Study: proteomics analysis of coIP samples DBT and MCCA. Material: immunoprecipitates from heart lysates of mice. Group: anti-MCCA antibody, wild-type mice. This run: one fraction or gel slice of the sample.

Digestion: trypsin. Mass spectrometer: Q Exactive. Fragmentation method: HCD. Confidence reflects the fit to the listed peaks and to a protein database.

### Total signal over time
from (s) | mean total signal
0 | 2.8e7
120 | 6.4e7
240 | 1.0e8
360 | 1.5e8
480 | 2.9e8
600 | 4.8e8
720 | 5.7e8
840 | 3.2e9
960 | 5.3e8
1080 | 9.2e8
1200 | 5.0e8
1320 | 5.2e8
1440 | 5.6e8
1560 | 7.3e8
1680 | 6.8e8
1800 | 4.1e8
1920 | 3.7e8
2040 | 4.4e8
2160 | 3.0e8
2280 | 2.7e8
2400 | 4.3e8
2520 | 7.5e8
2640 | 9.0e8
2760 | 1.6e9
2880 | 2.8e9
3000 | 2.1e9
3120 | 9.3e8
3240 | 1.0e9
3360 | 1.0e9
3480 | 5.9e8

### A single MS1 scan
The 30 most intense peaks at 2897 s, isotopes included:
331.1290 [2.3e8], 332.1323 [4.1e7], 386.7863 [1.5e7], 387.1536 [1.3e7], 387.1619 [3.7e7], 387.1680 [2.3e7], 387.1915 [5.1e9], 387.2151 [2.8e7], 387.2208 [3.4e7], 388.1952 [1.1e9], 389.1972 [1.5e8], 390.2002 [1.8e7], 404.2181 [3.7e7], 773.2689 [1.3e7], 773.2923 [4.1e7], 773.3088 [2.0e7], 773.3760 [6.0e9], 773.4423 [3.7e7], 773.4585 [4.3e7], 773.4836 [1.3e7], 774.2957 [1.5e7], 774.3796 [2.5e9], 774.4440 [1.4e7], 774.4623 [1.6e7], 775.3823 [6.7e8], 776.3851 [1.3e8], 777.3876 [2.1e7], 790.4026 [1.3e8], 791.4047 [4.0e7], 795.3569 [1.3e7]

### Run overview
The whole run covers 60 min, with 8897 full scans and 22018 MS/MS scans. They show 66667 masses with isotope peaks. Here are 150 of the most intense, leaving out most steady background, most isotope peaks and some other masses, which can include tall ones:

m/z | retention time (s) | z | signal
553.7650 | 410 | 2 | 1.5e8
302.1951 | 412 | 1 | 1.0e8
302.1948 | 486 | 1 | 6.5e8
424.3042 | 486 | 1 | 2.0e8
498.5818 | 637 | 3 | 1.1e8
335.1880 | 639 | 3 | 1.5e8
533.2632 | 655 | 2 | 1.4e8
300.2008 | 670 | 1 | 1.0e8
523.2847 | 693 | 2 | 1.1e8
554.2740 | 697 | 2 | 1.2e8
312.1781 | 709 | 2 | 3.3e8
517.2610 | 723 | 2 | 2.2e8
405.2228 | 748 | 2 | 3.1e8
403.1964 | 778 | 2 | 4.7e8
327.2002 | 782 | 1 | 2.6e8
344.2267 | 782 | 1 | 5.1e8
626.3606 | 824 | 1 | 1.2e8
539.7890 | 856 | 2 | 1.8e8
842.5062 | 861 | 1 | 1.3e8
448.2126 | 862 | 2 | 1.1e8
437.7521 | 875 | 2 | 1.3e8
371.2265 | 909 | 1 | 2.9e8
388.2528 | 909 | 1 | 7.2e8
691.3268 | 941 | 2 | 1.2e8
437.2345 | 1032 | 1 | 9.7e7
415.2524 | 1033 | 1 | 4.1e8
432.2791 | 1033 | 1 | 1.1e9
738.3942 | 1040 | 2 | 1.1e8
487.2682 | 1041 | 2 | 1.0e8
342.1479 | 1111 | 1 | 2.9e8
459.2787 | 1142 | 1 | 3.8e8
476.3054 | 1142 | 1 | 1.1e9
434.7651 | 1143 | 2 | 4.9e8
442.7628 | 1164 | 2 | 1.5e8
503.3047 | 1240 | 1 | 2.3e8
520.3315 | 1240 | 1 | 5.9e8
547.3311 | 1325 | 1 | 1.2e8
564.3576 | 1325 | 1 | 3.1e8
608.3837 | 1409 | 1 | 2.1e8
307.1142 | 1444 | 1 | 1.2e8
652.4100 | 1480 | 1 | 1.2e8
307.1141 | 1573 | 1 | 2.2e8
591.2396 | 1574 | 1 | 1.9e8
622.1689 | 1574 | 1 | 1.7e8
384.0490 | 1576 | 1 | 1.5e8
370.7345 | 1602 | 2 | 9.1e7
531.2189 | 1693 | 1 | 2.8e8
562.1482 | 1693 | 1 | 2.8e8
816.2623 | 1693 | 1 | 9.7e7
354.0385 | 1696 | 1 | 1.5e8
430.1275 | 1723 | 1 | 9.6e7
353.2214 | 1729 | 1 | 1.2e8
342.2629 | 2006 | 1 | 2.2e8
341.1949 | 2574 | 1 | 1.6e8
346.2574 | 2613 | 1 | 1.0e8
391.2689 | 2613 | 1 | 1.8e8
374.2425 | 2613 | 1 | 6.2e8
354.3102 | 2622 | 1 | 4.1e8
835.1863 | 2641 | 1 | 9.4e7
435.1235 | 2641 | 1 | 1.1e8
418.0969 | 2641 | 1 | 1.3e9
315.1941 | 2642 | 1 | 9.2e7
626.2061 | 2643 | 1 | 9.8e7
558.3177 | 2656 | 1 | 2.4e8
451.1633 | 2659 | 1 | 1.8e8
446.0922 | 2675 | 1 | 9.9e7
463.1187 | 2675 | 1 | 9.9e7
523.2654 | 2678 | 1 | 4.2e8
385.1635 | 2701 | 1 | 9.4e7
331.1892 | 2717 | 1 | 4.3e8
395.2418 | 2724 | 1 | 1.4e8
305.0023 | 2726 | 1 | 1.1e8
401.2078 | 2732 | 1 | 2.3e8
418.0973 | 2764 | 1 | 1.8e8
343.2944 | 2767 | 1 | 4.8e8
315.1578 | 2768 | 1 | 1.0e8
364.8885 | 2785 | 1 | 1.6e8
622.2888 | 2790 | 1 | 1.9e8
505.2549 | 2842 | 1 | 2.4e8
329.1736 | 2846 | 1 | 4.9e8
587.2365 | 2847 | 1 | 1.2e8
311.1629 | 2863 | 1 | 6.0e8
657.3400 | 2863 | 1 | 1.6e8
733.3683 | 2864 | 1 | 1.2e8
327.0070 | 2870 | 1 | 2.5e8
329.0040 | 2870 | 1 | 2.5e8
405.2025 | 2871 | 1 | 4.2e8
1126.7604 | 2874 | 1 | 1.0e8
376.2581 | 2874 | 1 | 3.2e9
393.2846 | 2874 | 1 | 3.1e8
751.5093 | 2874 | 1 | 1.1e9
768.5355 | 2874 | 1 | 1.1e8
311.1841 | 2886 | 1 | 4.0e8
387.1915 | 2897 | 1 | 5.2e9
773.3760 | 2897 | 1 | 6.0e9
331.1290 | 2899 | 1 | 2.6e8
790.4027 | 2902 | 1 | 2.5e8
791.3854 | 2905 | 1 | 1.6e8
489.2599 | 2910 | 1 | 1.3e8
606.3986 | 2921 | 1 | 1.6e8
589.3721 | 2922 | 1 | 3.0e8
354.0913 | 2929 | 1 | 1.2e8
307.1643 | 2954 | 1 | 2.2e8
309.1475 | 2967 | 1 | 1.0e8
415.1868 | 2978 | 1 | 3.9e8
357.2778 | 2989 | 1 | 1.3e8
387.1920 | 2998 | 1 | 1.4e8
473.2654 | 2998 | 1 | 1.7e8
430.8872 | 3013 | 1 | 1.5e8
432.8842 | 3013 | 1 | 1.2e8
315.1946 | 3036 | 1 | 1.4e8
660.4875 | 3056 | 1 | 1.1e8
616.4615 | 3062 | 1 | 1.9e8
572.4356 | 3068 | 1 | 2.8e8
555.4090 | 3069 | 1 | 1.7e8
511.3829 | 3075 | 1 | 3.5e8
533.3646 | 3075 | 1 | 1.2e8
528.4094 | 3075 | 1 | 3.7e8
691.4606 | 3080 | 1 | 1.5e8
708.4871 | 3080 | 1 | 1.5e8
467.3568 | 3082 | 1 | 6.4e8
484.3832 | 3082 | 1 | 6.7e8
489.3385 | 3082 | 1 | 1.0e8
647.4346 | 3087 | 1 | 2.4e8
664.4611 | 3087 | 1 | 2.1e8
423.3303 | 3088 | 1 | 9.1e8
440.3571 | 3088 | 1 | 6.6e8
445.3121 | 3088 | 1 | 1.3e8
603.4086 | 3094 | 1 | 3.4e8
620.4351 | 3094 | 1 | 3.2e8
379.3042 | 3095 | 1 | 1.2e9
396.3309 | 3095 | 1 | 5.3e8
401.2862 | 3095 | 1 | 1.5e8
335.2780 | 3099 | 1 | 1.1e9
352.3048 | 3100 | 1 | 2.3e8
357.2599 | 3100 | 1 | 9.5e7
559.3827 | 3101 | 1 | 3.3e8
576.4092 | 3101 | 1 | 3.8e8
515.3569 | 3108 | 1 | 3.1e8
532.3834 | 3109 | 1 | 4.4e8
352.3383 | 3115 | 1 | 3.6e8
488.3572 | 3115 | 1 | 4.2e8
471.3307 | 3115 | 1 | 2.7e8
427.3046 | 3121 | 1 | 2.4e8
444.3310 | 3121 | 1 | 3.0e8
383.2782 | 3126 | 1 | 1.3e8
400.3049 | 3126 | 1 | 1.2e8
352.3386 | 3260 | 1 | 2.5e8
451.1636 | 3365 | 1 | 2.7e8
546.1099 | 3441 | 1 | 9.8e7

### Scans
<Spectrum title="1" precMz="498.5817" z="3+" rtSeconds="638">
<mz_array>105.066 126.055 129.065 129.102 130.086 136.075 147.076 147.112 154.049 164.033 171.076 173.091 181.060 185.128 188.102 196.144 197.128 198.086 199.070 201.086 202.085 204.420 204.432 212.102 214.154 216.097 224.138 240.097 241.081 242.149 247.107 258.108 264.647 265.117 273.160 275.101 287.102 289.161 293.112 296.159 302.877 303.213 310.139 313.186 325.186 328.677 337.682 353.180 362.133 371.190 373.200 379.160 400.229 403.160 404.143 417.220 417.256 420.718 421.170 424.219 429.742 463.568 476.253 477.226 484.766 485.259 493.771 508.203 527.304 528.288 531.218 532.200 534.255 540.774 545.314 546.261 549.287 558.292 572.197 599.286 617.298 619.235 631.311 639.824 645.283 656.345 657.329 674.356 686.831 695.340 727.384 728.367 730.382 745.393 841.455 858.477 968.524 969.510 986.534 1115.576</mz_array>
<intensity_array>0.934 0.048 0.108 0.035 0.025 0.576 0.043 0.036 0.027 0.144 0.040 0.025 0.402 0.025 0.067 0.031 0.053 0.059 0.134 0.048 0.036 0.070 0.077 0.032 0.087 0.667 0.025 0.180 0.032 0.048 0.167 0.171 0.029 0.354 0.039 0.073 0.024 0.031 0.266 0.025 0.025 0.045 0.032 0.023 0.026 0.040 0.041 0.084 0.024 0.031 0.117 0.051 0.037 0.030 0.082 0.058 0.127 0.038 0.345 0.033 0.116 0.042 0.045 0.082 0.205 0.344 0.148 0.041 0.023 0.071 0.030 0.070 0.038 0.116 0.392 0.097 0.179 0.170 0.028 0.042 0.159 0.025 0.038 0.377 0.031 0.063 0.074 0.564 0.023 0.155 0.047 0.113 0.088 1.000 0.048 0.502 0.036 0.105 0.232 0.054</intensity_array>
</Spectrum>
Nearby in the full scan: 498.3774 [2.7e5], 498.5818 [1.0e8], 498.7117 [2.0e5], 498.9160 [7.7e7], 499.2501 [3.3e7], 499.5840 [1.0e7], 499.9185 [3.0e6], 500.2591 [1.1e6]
Labelled peaks: y1 at 147.112, y2 at 303.213, y3 at 417.256, y4 at 545.314, y4²⁺ at 273.160, y5 at 674.356, y5²⁺ at 337.682, y6 at 745.393, y6²⁺ at 373.200, y7 at 858.477, y7²⁺ at 429.742, y8 at 986.534, y8²⁺ at 493.771, y9 at 1115.576, y9²⁺ at 558.292, y10²⁺ at 639.824, b2 at 216.097, b3 at 379.160, b4 at 508.203, y1-H2O at 129.102, y1-NH3 at 130.086, y3-NH3 at 400.229, y4-H2O at 527.304, y4-NH3 at 528.288, y4-NH3²⁺ at 264.647, y5-H2O at 656.345, y5-NH3 at 657.329, y5-H2O²⁺ at 328.677, y6-H2O at 727.384, y6-NH3 at 728.367, y7-NH3 at 841.455, y8-H2O at 968.524, y8-NH3 at 969.510, y8-H2O²⁺ at 484.766, y8-NH3²⁺ at 485.259, y9-H2O²⁺ at 549.287, y10-NH3²⁺ at 631.311, y11-NH3²⁺ at 695.340, b2-H2O at 198.086, b2-NH3 at 199.070, b3-NH3 at 362.133, b5-NH3 at 619.235, a2 at 188.102, int AE-CO at 173.091, int LA at 185.128, int AE at 201.086, int QL-CO at 214.154, int EQ-H2O at 240.097, int QL at 242.149, int EQ at 258.108, int YE-CO at 265.117, int YE-H2O at 275.101, int YE at 293.112, int QLA at 313.186, int EQL-H2O at 353.180, int EQL at 371.190, int QYE-H2O at 403.160, int QYE at 421.170, int YEQL at 534.255, immonium Y at 136.075
Call: SQYEQLAEQNRK (confident, 99%)
Source protein: Keratin, type I cytoskeletal 10 (KRT10, P13645, Homo sapiens) (or a close relative), a common contaminant

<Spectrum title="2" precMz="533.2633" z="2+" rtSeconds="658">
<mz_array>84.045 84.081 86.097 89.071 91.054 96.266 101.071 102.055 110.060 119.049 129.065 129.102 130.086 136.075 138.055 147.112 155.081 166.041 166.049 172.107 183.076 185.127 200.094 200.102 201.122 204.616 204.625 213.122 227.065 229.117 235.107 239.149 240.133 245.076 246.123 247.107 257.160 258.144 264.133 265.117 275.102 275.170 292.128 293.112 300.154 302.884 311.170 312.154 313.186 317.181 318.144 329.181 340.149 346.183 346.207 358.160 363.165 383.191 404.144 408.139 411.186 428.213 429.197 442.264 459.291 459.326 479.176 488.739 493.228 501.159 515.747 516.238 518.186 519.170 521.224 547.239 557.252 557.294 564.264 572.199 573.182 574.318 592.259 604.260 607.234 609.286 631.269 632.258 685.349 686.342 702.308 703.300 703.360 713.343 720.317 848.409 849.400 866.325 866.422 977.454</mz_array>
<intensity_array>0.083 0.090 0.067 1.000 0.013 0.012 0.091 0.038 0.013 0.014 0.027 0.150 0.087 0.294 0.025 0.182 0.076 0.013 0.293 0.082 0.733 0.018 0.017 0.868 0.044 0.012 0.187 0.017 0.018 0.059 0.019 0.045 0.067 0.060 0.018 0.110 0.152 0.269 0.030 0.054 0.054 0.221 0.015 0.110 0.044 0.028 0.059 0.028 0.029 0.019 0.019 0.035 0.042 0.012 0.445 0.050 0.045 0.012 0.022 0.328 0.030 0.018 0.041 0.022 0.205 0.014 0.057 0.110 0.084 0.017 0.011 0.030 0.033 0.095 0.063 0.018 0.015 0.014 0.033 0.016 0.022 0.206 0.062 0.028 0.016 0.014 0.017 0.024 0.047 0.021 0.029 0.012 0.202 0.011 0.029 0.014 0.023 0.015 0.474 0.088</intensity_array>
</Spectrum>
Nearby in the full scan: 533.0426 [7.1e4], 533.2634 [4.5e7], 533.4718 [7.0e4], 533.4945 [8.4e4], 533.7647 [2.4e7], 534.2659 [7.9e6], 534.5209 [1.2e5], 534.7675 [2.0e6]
Labelled peaks: y1 at 147.112, y2 at 275.170, y3 at 346.207, y4 at 459.291, y5 at 574.318, y6 at 703.360, y7 at 866.422, b2 at 200.102, b3 at 363.165, b5 at 607.234, b6 at 720.317, y1-H2O at 129.102, y1-NH3 at 130.086, y2-H2O at 257.160, y2-NH3 at 258.144, y3-NH3 at 329.181, y4-NH3 at 442.264, y5-NH3 at 557.294, y6-H2O at 685.349, y7-H2O at 848.409, y7-NH3 at 849.400, y8-NH3 at 977.454, y8-H2O²⁺ at 488.739, b2-NH3 at 183.076, b6-H2O at 702.308, a2 at 172.107, int IA at 185.127, int DI-CO at 201.122, int ED-H2O at 227.065, int DI at 229.117, int ED at 245.076, int QY-CO at 264.133, int YE-CO at 265.117, int YE-H2O at 275.102, int QY at 292.128, int YE at 293.112, int DIA at 300.154, int IAQ at 313.186, int EDI-H2O at 340.149, int EDI at 358.160, int YED at 408.139, int DIAQ at 428.213, int EDIA at 429.197, int YEDI at 521.224, immonium E-H2O at 84.045, immonium K-NH3 at 84.081, immonium L/I at 86.097, immonium Q at 101.071, immonium E at 102.055, immonium Y at 136.075
Call: AQYEDIAQK (confident, 99%)
Source protein: Keratin, type II cytoskeletal 1 (KRT1, P04264, Homo sapiens) (or a close relative), a common contaminant

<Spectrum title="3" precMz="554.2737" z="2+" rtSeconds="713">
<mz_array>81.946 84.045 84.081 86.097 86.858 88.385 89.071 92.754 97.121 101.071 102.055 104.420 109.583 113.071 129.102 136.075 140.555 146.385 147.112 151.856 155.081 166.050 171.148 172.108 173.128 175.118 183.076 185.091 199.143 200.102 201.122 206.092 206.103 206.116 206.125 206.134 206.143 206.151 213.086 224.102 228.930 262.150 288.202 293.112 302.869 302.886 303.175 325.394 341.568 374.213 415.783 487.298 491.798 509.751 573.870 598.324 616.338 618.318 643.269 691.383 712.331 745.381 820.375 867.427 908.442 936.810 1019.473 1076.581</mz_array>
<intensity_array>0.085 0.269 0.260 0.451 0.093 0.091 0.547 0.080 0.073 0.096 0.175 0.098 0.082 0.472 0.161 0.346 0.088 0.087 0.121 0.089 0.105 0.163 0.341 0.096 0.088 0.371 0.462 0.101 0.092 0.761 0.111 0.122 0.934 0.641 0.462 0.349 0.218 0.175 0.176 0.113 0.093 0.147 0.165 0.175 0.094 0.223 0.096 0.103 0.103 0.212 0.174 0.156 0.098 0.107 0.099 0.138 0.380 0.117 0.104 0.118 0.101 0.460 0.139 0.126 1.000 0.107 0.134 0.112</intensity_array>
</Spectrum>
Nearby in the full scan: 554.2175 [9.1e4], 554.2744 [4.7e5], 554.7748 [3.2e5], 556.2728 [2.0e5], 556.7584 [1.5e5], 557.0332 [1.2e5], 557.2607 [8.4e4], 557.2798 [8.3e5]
Labelled peaks: y1 at 175.118, y2 at 303.175, y3 at 374.213, y4 at 487.298, y5 at 616.338, y6 at 745.381, y7 at 908.442, b2 at 200.102, y5-H2O at 598.324, y8-NH3 at 1019.473, y8-H2O²⁺ at 509.751, b2-NH3 at 183.076, a2 at 172.108, immonium E-H2O at 84.045, immonium L/I at 86.097, immonium Q at 101.071, immonium E at 102.055, immonium Y at 136.075
Call: AQYEEIAQR (confident, 99%)
Source protein: Keratin, type II cytoskeletal 2 epidermal (KRT2, P35908, Homo sapiens) (or a close relative), a common contaminant

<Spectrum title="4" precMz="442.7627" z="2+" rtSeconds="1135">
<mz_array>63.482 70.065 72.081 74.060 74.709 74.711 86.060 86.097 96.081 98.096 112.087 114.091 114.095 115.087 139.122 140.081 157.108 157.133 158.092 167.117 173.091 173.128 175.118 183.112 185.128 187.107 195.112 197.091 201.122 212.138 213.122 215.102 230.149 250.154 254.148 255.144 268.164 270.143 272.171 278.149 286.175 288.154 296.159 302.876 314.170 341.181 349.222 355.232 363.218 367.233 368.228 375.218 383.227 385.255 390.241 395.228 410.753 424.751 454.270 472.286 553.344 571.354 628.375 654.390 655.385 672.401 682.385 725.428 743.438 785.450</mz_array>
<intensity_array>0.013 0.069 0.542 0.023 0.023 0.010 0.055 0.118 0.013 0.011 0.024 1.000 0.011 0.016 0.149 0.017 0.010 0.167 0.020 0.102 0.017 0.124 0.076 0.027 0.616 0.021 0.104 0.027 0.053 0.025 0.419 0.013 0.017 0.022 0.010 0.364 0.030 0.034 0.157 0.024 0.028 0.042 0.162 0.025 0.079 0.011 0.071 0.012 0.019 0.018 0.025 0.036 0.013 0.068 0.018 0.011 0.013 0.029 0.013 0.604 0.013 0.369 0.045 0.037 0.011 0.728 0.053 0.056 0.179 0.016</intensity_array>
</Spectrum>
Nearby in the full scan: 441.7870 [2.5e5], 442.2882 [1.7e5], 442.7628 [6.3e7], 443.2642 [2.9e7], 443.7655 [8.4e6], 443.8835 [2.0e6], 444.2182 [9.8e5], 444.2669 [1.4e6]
Labelled peaks: y1 at 175.118, y2 at 272.171, y3 at 385.255, y4 at 472.286, y5 at 571.354, y6 at 672.401, y7 at 743.438, b2 at 213.122, b3 at 314.170, y1-H2O at 157.108, y1-NH3 at 158.092, y2-NH3 at 255.144, y3-NH3 at 368.228, y5-H2O at 553.344, y6-H2O at 654.390, y7-H2O at 725.428, y7-H2O²⁺ at 363.218, b2-H2O at 195.112, b3-H2O at 296.159, b4-H2O at 395.228, a1 at 114.091, a2 at 185.128, a3 at 286.175, int AT at 173.091, int TV-CO at 173.128, int TV-H2O at 183.112, int VS at 187.107, int TV at 201.122, int TVS-H2O at 270.143, int TVS at 288.154, immonium P at 70.065, immonium V at 72.081, immonium T at 74.060, immonium L/I at 86.097, immonium R-NH3 at 112.087
Call: (+42.01)-VATVSLPR (leaning, 80%)
Source protein: Trypsin (P00761, Sus scrofa), a common contaminant, if the peptide is right

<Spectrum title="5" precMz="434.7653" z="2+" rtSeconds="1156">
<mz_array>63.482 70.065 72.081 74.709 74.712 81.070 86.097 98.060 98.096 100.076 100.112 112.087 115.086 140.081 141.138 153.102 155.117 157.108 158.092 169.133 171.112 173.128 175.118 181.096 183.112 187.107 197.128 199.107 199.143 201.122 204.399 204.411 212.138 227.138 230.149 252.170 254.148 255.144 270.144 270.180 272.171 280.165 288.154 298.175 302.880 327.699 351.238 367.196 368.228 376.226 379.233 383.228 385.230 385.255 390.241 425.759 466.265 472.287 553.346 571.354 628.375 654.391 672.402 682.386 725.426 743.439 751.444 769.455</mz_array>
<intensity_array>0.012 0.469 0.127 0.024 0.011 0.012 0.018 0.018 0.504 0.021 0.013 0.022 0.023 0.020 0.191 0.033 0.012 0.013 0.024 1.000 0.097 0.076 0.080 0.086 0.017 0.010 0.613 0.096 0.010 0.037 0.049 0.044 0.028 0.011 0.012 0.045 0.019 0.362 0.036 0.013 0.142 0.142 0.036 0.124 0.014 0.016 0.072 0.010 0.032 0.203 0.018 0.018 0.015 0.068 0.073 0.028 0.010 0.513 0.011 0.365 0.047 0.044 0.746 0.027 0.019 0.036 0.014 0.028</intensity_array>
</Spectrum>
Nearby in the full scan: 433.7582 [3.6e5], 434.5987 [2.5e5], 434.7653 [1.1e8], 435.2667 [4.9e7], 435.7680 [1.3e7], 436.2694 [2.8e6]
Labelled peaks: y1 at 175.118, y2 at 272.171, y3 at 385.255, y4 at 472.287, y5 at 571.354, b2 at 201.122, b3 at 298.175, y1-H2O at 157.108, y1-NH3 at 158.092, y2-NH3 at 255.144, y3-NH3 at 368.228, y5-H2O at 553.346, b2-H2O at 183.112, b3-H2O at 280.165, b4-H2O at 379.233, b5-H2O at 466.265, a2 at 173.128, a3 at 270.180, precursor-H2O²⁺ at 425.759, immonium P at 70.065, immonium V at 72.081, immonium L/I at 86.097, immonium R-NH3 at 112.087
Call: LSPVSIPR (tentative, 55%) or LSPVISPR (doubtful, 15%)
The order of two neighbouring residues is in doubt.

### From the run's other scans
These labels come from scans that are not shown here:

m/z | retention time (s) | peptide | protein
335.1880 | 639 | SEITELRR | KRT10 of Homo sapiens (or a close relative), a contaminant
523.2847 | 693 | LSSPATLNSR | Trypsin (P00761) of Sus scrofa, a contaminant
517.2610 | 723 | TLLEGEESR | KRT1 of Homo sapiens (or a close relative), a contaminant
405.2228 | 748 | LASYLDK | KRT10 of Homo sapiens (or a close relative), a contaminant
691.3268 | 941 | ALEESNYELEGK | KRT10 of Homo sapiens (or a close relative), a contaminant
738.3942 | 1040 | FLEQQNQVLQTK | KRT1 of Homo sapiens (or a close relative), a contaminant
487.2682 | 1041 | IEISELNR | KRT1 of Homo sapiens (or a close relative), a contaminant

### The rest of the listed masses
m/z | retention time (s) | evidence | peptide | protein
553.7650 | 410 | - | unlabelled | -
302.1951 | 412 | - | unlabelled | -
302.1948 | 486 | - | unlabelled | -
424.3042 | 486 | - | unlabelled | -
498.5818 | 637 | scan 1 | SQYEQLAEQNRK | KRT10 of Homo sapiens (or a close relative), a contaminant
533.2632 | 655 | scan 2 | AQYEDIAQK | KRT1 of Homo sapiens (or a close relative), a contaminant
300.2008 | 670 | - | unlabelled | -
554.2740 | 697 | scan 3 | AQYEEIAQR | KRT2 of Homo sapiens (or a close relative), a contaminant
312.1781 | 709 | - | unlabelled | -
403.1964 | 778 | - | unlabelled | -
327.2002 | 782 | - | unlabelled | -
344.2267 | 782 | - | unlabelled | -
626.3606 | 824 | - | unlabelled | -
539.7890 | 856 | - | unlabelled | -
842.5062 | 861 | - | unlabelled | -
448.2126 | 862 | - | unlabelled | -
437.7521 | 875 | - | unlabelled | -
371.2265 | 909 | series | probably an ethoxylated polymer, one of a series with steps of C2H4O | -
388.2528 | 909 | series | probably an ethoxylated polymer, one of a series with steps of C2H4O | -
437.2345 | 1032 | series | probably an ethoxylated polymer, one of a series with steps of C2H4O | -
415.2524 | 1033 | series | probably an ethoxylated polymer, one of a series with steps of C2H4O | -
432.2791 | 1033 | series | probably an ethoxylated polymer, one of a series with steps of C2H4O | -
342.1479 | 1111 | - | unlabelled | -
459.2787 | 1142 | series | probably an ethoxylated polymer, one of a series with steps of C2H4O | -
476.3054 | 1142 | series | probably an ethoxylated polymer, one of a series with steps of C2H4O | -
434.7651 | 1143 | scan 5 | LSPVSIPR (uncertain) | -
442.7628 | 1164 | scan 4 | (+42.01)-VATVSLPR (uncertain) | Trypsin (P00761) of Sus scrofa, a contaminant, if the peptide is right
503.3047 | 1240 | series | probably an ethoxylated polymer, one of a series with steps of C2H4O | -
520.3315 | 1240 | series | probably an ethoxylated polymer, one of a series with steps of C2H4O | -
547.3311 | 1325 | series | probably an ethoxylated polymer, one of a series with steps of C2H4O | -
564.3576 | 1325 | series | probably an ethoxylated polymer, one of a series with steps of C2H4O | -
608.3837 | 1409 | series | probably an ethoxylated polymer, one of a series with steps of C2H4O | -
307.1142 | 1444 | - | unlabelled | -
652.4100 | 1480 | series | probably an ethoxylated polymer, one of a series with steps of C2H4O | -
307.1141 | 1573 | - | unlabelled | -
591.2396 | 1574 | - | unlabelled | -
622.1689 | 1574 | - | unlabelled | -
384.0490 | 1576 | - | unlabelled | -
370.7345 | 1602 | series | probably an ethoxylated polymer, one of a series with steps of C2H4O | -
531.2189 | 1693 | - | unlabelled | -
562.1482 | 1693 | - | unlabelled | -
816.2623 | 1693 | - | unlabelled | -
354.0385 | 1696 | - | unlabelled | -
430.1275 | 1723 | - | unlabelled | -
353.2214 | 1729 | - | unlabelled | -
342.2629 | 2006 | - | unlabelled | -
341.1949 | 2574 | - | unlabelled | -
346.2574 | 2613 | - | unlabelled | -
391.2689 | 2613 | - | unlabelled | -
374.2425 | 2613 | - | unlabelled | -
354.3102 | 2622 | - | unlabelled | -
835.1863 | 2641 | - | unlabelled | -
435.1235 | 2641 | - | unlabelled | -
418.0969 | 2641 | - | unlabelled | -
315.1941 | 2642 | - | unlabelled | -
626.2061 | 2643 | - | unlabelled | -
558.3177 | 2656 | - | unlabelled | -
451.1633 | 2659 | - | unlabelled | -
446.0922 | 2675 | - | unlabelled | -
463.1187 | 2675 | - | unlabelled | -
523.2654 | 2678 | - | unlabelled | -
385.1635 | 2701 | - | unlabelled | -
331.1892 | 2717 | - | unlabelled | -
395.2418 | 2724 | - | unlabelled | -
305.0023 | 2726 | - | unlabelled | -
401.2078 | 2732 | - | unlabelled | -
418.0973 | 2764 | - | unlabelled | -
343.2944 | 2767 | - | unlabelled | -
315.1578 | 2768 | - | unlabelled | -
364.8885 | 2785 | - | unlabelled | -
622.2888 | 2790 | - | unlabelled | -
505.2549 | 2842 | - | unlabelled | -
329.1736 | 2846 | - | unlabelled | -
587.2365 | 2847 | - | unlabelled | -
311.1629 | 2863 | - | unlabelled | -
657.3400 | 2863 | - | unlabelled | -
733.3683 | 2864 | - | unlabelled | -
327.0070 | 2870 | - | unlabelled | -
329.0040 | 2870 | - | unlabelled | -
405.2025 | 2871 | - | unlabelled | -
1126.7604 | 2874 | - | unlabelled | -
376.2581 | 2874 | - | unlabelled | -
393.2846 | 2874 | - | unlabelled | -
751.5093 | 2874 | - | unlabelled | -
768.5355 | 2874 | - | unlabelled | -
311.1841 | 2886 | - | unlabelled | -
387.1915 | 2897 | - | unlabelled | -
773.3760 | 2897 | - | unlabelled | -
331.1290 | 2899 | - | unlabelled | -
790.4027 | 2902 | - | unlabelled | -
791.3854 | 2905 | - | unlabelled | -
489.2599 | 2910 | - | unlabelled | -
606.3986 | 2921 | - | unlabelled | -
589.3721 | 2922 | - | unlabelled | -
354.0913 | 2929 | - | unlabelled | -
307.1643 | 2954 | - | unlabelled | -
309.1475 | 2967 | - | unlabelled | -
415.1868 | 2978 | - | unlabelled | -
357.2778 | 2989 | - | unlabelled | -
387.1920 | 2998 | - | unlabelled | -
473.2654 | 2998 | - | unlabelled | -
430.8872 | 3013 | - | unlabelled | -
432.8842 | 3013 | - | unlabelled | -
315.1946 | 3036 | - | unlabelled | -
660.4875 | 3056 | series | probably an ethoxylated polymer, one of a series with steps of C2H4O | -
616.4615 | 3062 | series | probably an ethoxylated polymer, one of a series with steps of C2H4O | -
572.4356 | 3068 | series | probably an ethoxylated polymer, one of a series with steps of C2H4O | -
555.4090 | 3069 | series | probably an ethoxylated polymer, one of a series with steps of C2H4O | -
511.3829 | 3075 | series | probably an ethoxylated polymer, one of a series with steps of C2H4O | -
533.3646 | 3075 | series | probably an ethoxylated polymer, one of a series with steps of C2H4O | -
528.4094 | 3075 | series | probably an ethoxylated polymer, one of a series with steps of C2H4O | -
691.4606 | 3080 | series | probably an ethoxylated polymer, one of a series with steps of C2H4O | -
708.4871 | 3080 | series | probably an ethoxylated polymer, one of a series with steps of C2H4O | -
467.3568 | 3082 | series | probably an ethoxylated polymer, one of a series with steps of C2H4O | -
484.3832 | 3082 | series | probably an ethoxylated polymer, one of a series with steps of C2H4O | -
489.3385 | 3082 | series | probably an ethoxylated polymer, one of a series with steps of C2H4O | -
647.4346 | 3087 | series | probably an ethoxylated polymer, one of a series with steps of C2H4O | -
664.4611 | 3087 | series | probably an ethoxylated polymer, one of a series with steps of C2H4O | -
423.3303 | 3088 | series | probably an ethoxylated polymer, one of a series with steps of C2H4O | -
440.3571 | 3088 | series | probably an ethoxylated polymer, one of a series with steps of C2H4O | -
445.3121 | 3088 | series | probably an ethoxylated polymer, one of a series with steps of C2H4O | -
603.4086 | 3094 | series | probably an ethoxylated polymer, one of a series with steps of C2H4O | -
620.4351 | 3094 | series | probably an ethoxylated polymer, one of a series with steps of C2H4O | -
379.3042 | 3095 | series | probably an ethoxylated polymer, one of a series with steps of C2H4O | -
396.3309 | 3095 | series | probably an ethoxylated polymer, one of a series with steps of C2H4O | -
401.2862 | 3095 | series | probably an ethoxylated polymer, one of a series with steps of C2H4O | -
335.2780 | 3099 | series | probably an ethoxylated polymer, one of a series with steps of C2H4O | -
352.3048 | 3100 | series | probably an ethoxylated polymer, one of a series with steps of C2H4O | -
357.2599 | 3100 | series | probably an ethoxylated polymer, one of a series with steps of C2H4O | -
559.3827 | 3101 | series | probably an ethoxylated polymer, one of a series with steps of C2H4O | -
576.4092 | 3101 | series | probably an ethoxylated polymer, one of a series with steps of C2H4O | -
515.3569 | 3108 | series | probably an ethoxylated polymer, one of a series with steps of C2H4O | -
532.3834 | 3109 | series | probably an ethoxylated polymer, one of a series with steps of C2H4O | -
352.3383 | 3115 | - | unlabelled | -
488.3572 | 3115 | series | probably an ethoxylated polymer, one of a series with steps of C2H4O | -
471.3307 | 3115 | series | probably an ethoxylated polymer, one of a series with steps of C2H4O | -
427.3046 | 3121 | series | probably an ethoxylated polymer, one of a series with steps of C2H4O | -
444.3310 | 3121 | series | probably an ethoxylated polymer, one of a series with steps of C2H4O | -
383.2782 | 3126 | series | probably an ethoxylated polymer, one of a series with steps of C2H4O | -
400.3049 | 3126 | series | probably an ethoxylated polymer, one of a series with steps of C2H4O | -
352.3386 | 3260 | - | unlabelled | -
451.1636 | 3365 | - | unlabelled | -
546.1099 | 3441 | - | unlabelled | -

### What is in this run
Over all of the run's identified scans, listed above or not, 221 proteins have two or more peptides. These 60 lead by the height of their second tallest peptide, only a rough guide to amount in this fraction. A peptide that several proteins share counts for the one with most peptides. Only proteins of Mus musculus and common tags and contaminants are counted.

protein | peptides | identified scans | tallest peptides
Keratin, type I cytoskeletal 10 (KRT10, P13645, Homo sapiens), a common contaminant | 42 | 146 | 3.1e8 2.1e8 1.5e8
Keratin, type II cytoskeletal 1 (KRT1, P04264, Homo sapiens), a common contaminant | 56 | 198 | 2.2e8 1.4e8 1.2e8
Keratin, type II cytoskeletal 2 epidermal (KRT2, P35908, Homo sapiens), a common contaminant | 41 | 117 | 1.4e8 1.2e8 9.2e7
Trypsin (P00761, Sus scrofa), a common contaminant | 7 | 85 | 5.3e9 1.1e8 1.3e7
Myoglobin (Mb, P04247) | 15 | 73 | 7.8e7 6.9e7 3.2e7
Myosin light polypeptide 6 (Myl6, Q60605) | 8 | 35 | 7.3e7 6.0e7 4.9e7
Fatty acid-binding protein, heart (Fabp3, P11404) | 6 | 8 | 3.6e7 3.0e7 1.3e7
Keratin, type I cytoskeletal 9 (KRT9, P35527, Homo sapiens), a common contaminant | 35 | 91 | 4.7e7 2.7e7 2.4e7
Hemoglobin subunit beta-1 (Hbb-b1, P02088) | 15 | 54 | 3.7e7 2.0e7 1.2e7
ATP synthase F(1) complex subunit delta, mitochondrial (Atp5f1d, Q9D3D9) | 3 | 6 | 3.1e7 1.9e7 6.2e5
Ighg protein (Ighg, Q91Z05) | 2 | 6 | 3.2e7 1.8e7
Myosin regulatory light chain 12B (Myl12b, Q3THE2) | 8 | 17 | 3.4e7 1.6e7 8.3e6
Mitochondrial pyruvate carrier 2 (Mpc2, Q9D023) | 8 | 42 | 1.6e7 1.5e7 5.0e6
Immunoglobulin G-binding protein G (spg, P06654, Streptococcus sp.), a common contaminant | 8 | 19 | 2.5e7 1.5e7 6.1e6
Keratin, type I cytoskeletal 14 (KRT14, P02533, Homo sapiens), a common contaminant | 21 | 32 | 1.4e7 1.4e7 7.9e6
Mitochondrial pyruvate carrier 1 (Mpc1, P63030) | 4 | 4 | 1.6e7 1.3e7 1.5e6
ADP-ribosylation factor 1 (Arf1, P84078) (or a close relative) | 10 | 21 | 1.5e7 1.2e7 1.1e7
ADP/ATP translocase 1 (Slc25a4, P48962) | 19 | 27 | 1.7e7 1.1e7 1.1e7
Cytochrome c oxidase subunit 5B, mitochondrial (Cox5b, P19536) | 6 | 16 | 1.2e7 1.1e7 2.1e6
Myosin regulatory light chain 2, ventricular/cardiac muscle isoform (Myl2, P51667) | 11 | 16 | 1.3e7 9.8e6 5.6e6
Histone H3.3 (H3-3a, P84244) (or a close relative) | 3 | 5 | 1.1e7 9.6e6 7.2e6
Keratin, type II cytoskeletal 5 (KRT5, P13647, Homo sapiens), a common contaminant | 29 | 41 | 1.1e7 8.8e6 7.1e6
Hemoglobin subunit alpha (Hba, P01942) | 8 | 29 | 4.0e7 8.7e6 6.4e6
Small ribosomal subunit protein uS13 (Rps18, P62270) | 11 | 12 | 7.3e6 7.1e6 3.7e6
Small ribosomal subunit protein bS6m (Mrps6, P58064) | 6 | 7 | 1.1e7 6.8e6 6.0e6
Keratin, type II cytoskeletal 6A (KRT6A, P02538, Homo sapiens), a common contaminant | 17 | 25 | 7.4e6 6.7e6 5.7e6
Transmembrane protein 126A (Tmem126a, Q9D8Y1) | 5 | 5 | 7.4e6 6.4e6 1.4e6
Heat shock protein beta-6 (Hspb6, Q5EBG6) | 9 | 18 | 1.4e7 6.1e6 2.2e6
trypsin (Try10, Q792Z1) | 3 | 10 | 6.0e7 6.1e6 2.7e6
Large ribosomal subunit protein eL28 (Rpl28, P41105) | 7 | 11 | 8.0e6 5.8e6 2.3e6
Mitochondrial fission process protein 1 (Mtfp1, Q9CRB8) | 7 | 13 | 6.9e6 5.7e6 4.2e6
Small ribosomal subunit protein uS15 (Rps13, P62301) | 5 | 6 | 1.1e7 5.5e6 4.1e6
Small ribosomal subunit protein uS10 (Rps20, P60867) | 4 | 7 | 1.1e7 5.4e6 3.6e6
Hemoglobin fetal subunit beta (P02081, Bos taurus), a common contaminant | 9 | 19 | 1.2e7 5.2e6 2.9e6
Igk protein (Igk, Q58EU8) | 5 | 9 | 9.6e6 5.2e6 2.0e6
Glyceraldehyde-3-phosphate dehydrogenase (Gapdh, P16858) | 6 | 7 | 5.7e6 5.1e6 1.2e6
NADH dehydrogenase [ubiquinone] 1 alpha subcomplex subunit 13 (Ndufa13, Q9ERS2) | 6 | 8 | 8.9e6 4.9e6 2.8e6
Small ribosomal subunit protein uS17 (Rps11, P62281) | 8 | 8 | 7.6e6 4.6e6 8.5e5
Coenzyme Q-binding protein COQ10 homolog B, mitochondrial (Coq10a, E9Q3H6) | 9 | 16 | 6.1e6 4.4e6 3.8e6
Immunoglobulin heavy constant gamma 2A (Ighg2a, P01865) (or a close relative) | 7 | 16 | 4.4e6 4.4e6 4.1e6
Albumin (ALB, P02769, Bos taurus), a common contaminant | 20 | 22 | 4.7e6 4.3e6 3.3e6
Thioredoxin-dependent peroxide reductase, mitochondrial (Prdx3, P20108) | 5 | 9 | 5.0e6 4.3e6 2.1e6
ATP synthase peripheral stalk subunit OSCP, mitochondrial (Atp5po, Q9DB20) | 11 | 16 | 4.3e6 4.2e6 4.0e6
Cytochrome c oxidase subunit 4 isoform 1, mitochondrial (Cox4i1, P19783) | 5 | 6 | 4.9e6 3.8e6 2.9e6
Small ribosomal subunit protein uS8 (Rps15a, P62245) | 5 | 6 | 9.1e6 3.7e6 2.5e6
Destrin (Dstn, Q9R0P5) | 7 | 7 | 3.7e6 3.6e6 9.3e5
Large ribosomal subunit protein eL27 (Rpl27, P61358) | 4 | 4 | 7.1e6 3.6e6 1.2e6
Histone H2B type 1-C/E/G (H2bc4, Q6ZWY9) (or a close relative) | 5 | 7 | 9.7e6 3.5e6 3.0e6
Cytochrome c oxidase subunit NDUFA4 (Ndufa4, Q62425) | 5 | 7 | 5.5e6 3.4e6 2.4e6
Small ribosomal subunit protein uS11 (Rps14, P62264) | 5 | 8 | 8.9e6 3.3e6 9.1e5
Keratin, type I cytoskeletal 16 (KRT16, P08779, Homo sapiens), a common contaminant | 11 | 17 | 5.2e6 3.2e6 2.8e6
NADH dehydrogenase [ubiquinone] 1 alpha subcomplex subunit 12 (Ndufa12, Q7TMF3) | 7 | 9 | 4.9e6 3.1e6 1.1e6
Histone H4 (H4c1, P62806) | 4 | 7 | 5.7e6 3.1e6 2.5e6
Dermatopontin (Dpt, Q9QZZ6) | 4 | 5 | 2.9e7 2.9e6 1.3e6
Fatty acid-binding protein, adipocyte (Fabp4, P04117) | 4 | 4 | 4.1e6 2.9e6 1.4e6
Keratin, type I cytoskeletal 17 (KRT17, Q04695, Homo sapiens), a common contaminant | 4 | 4 | 3.4e6 2.9e6 1.2e6
Troponin C, slow skeletal and cardiac muscles (Tnnc1, P19123) | 7 | 15 | 4.3e6 2.8e6 1.5e6
Large ribosomal subunit protein eL34 (Rpl34, Q9D1R9) | 3 | 4 | 3.6e6 2.8e6 7.0e5
Transforming protein RhoA (Rhoa, Q9QUI0) | 6 | 9 | 5.3e6 2.7e6 1.4e6
Small ribosomal subunit protein mS25 (Mrps25, Q9D125) | 7 | 7 | 3.0e6 2.7e6 2.3e6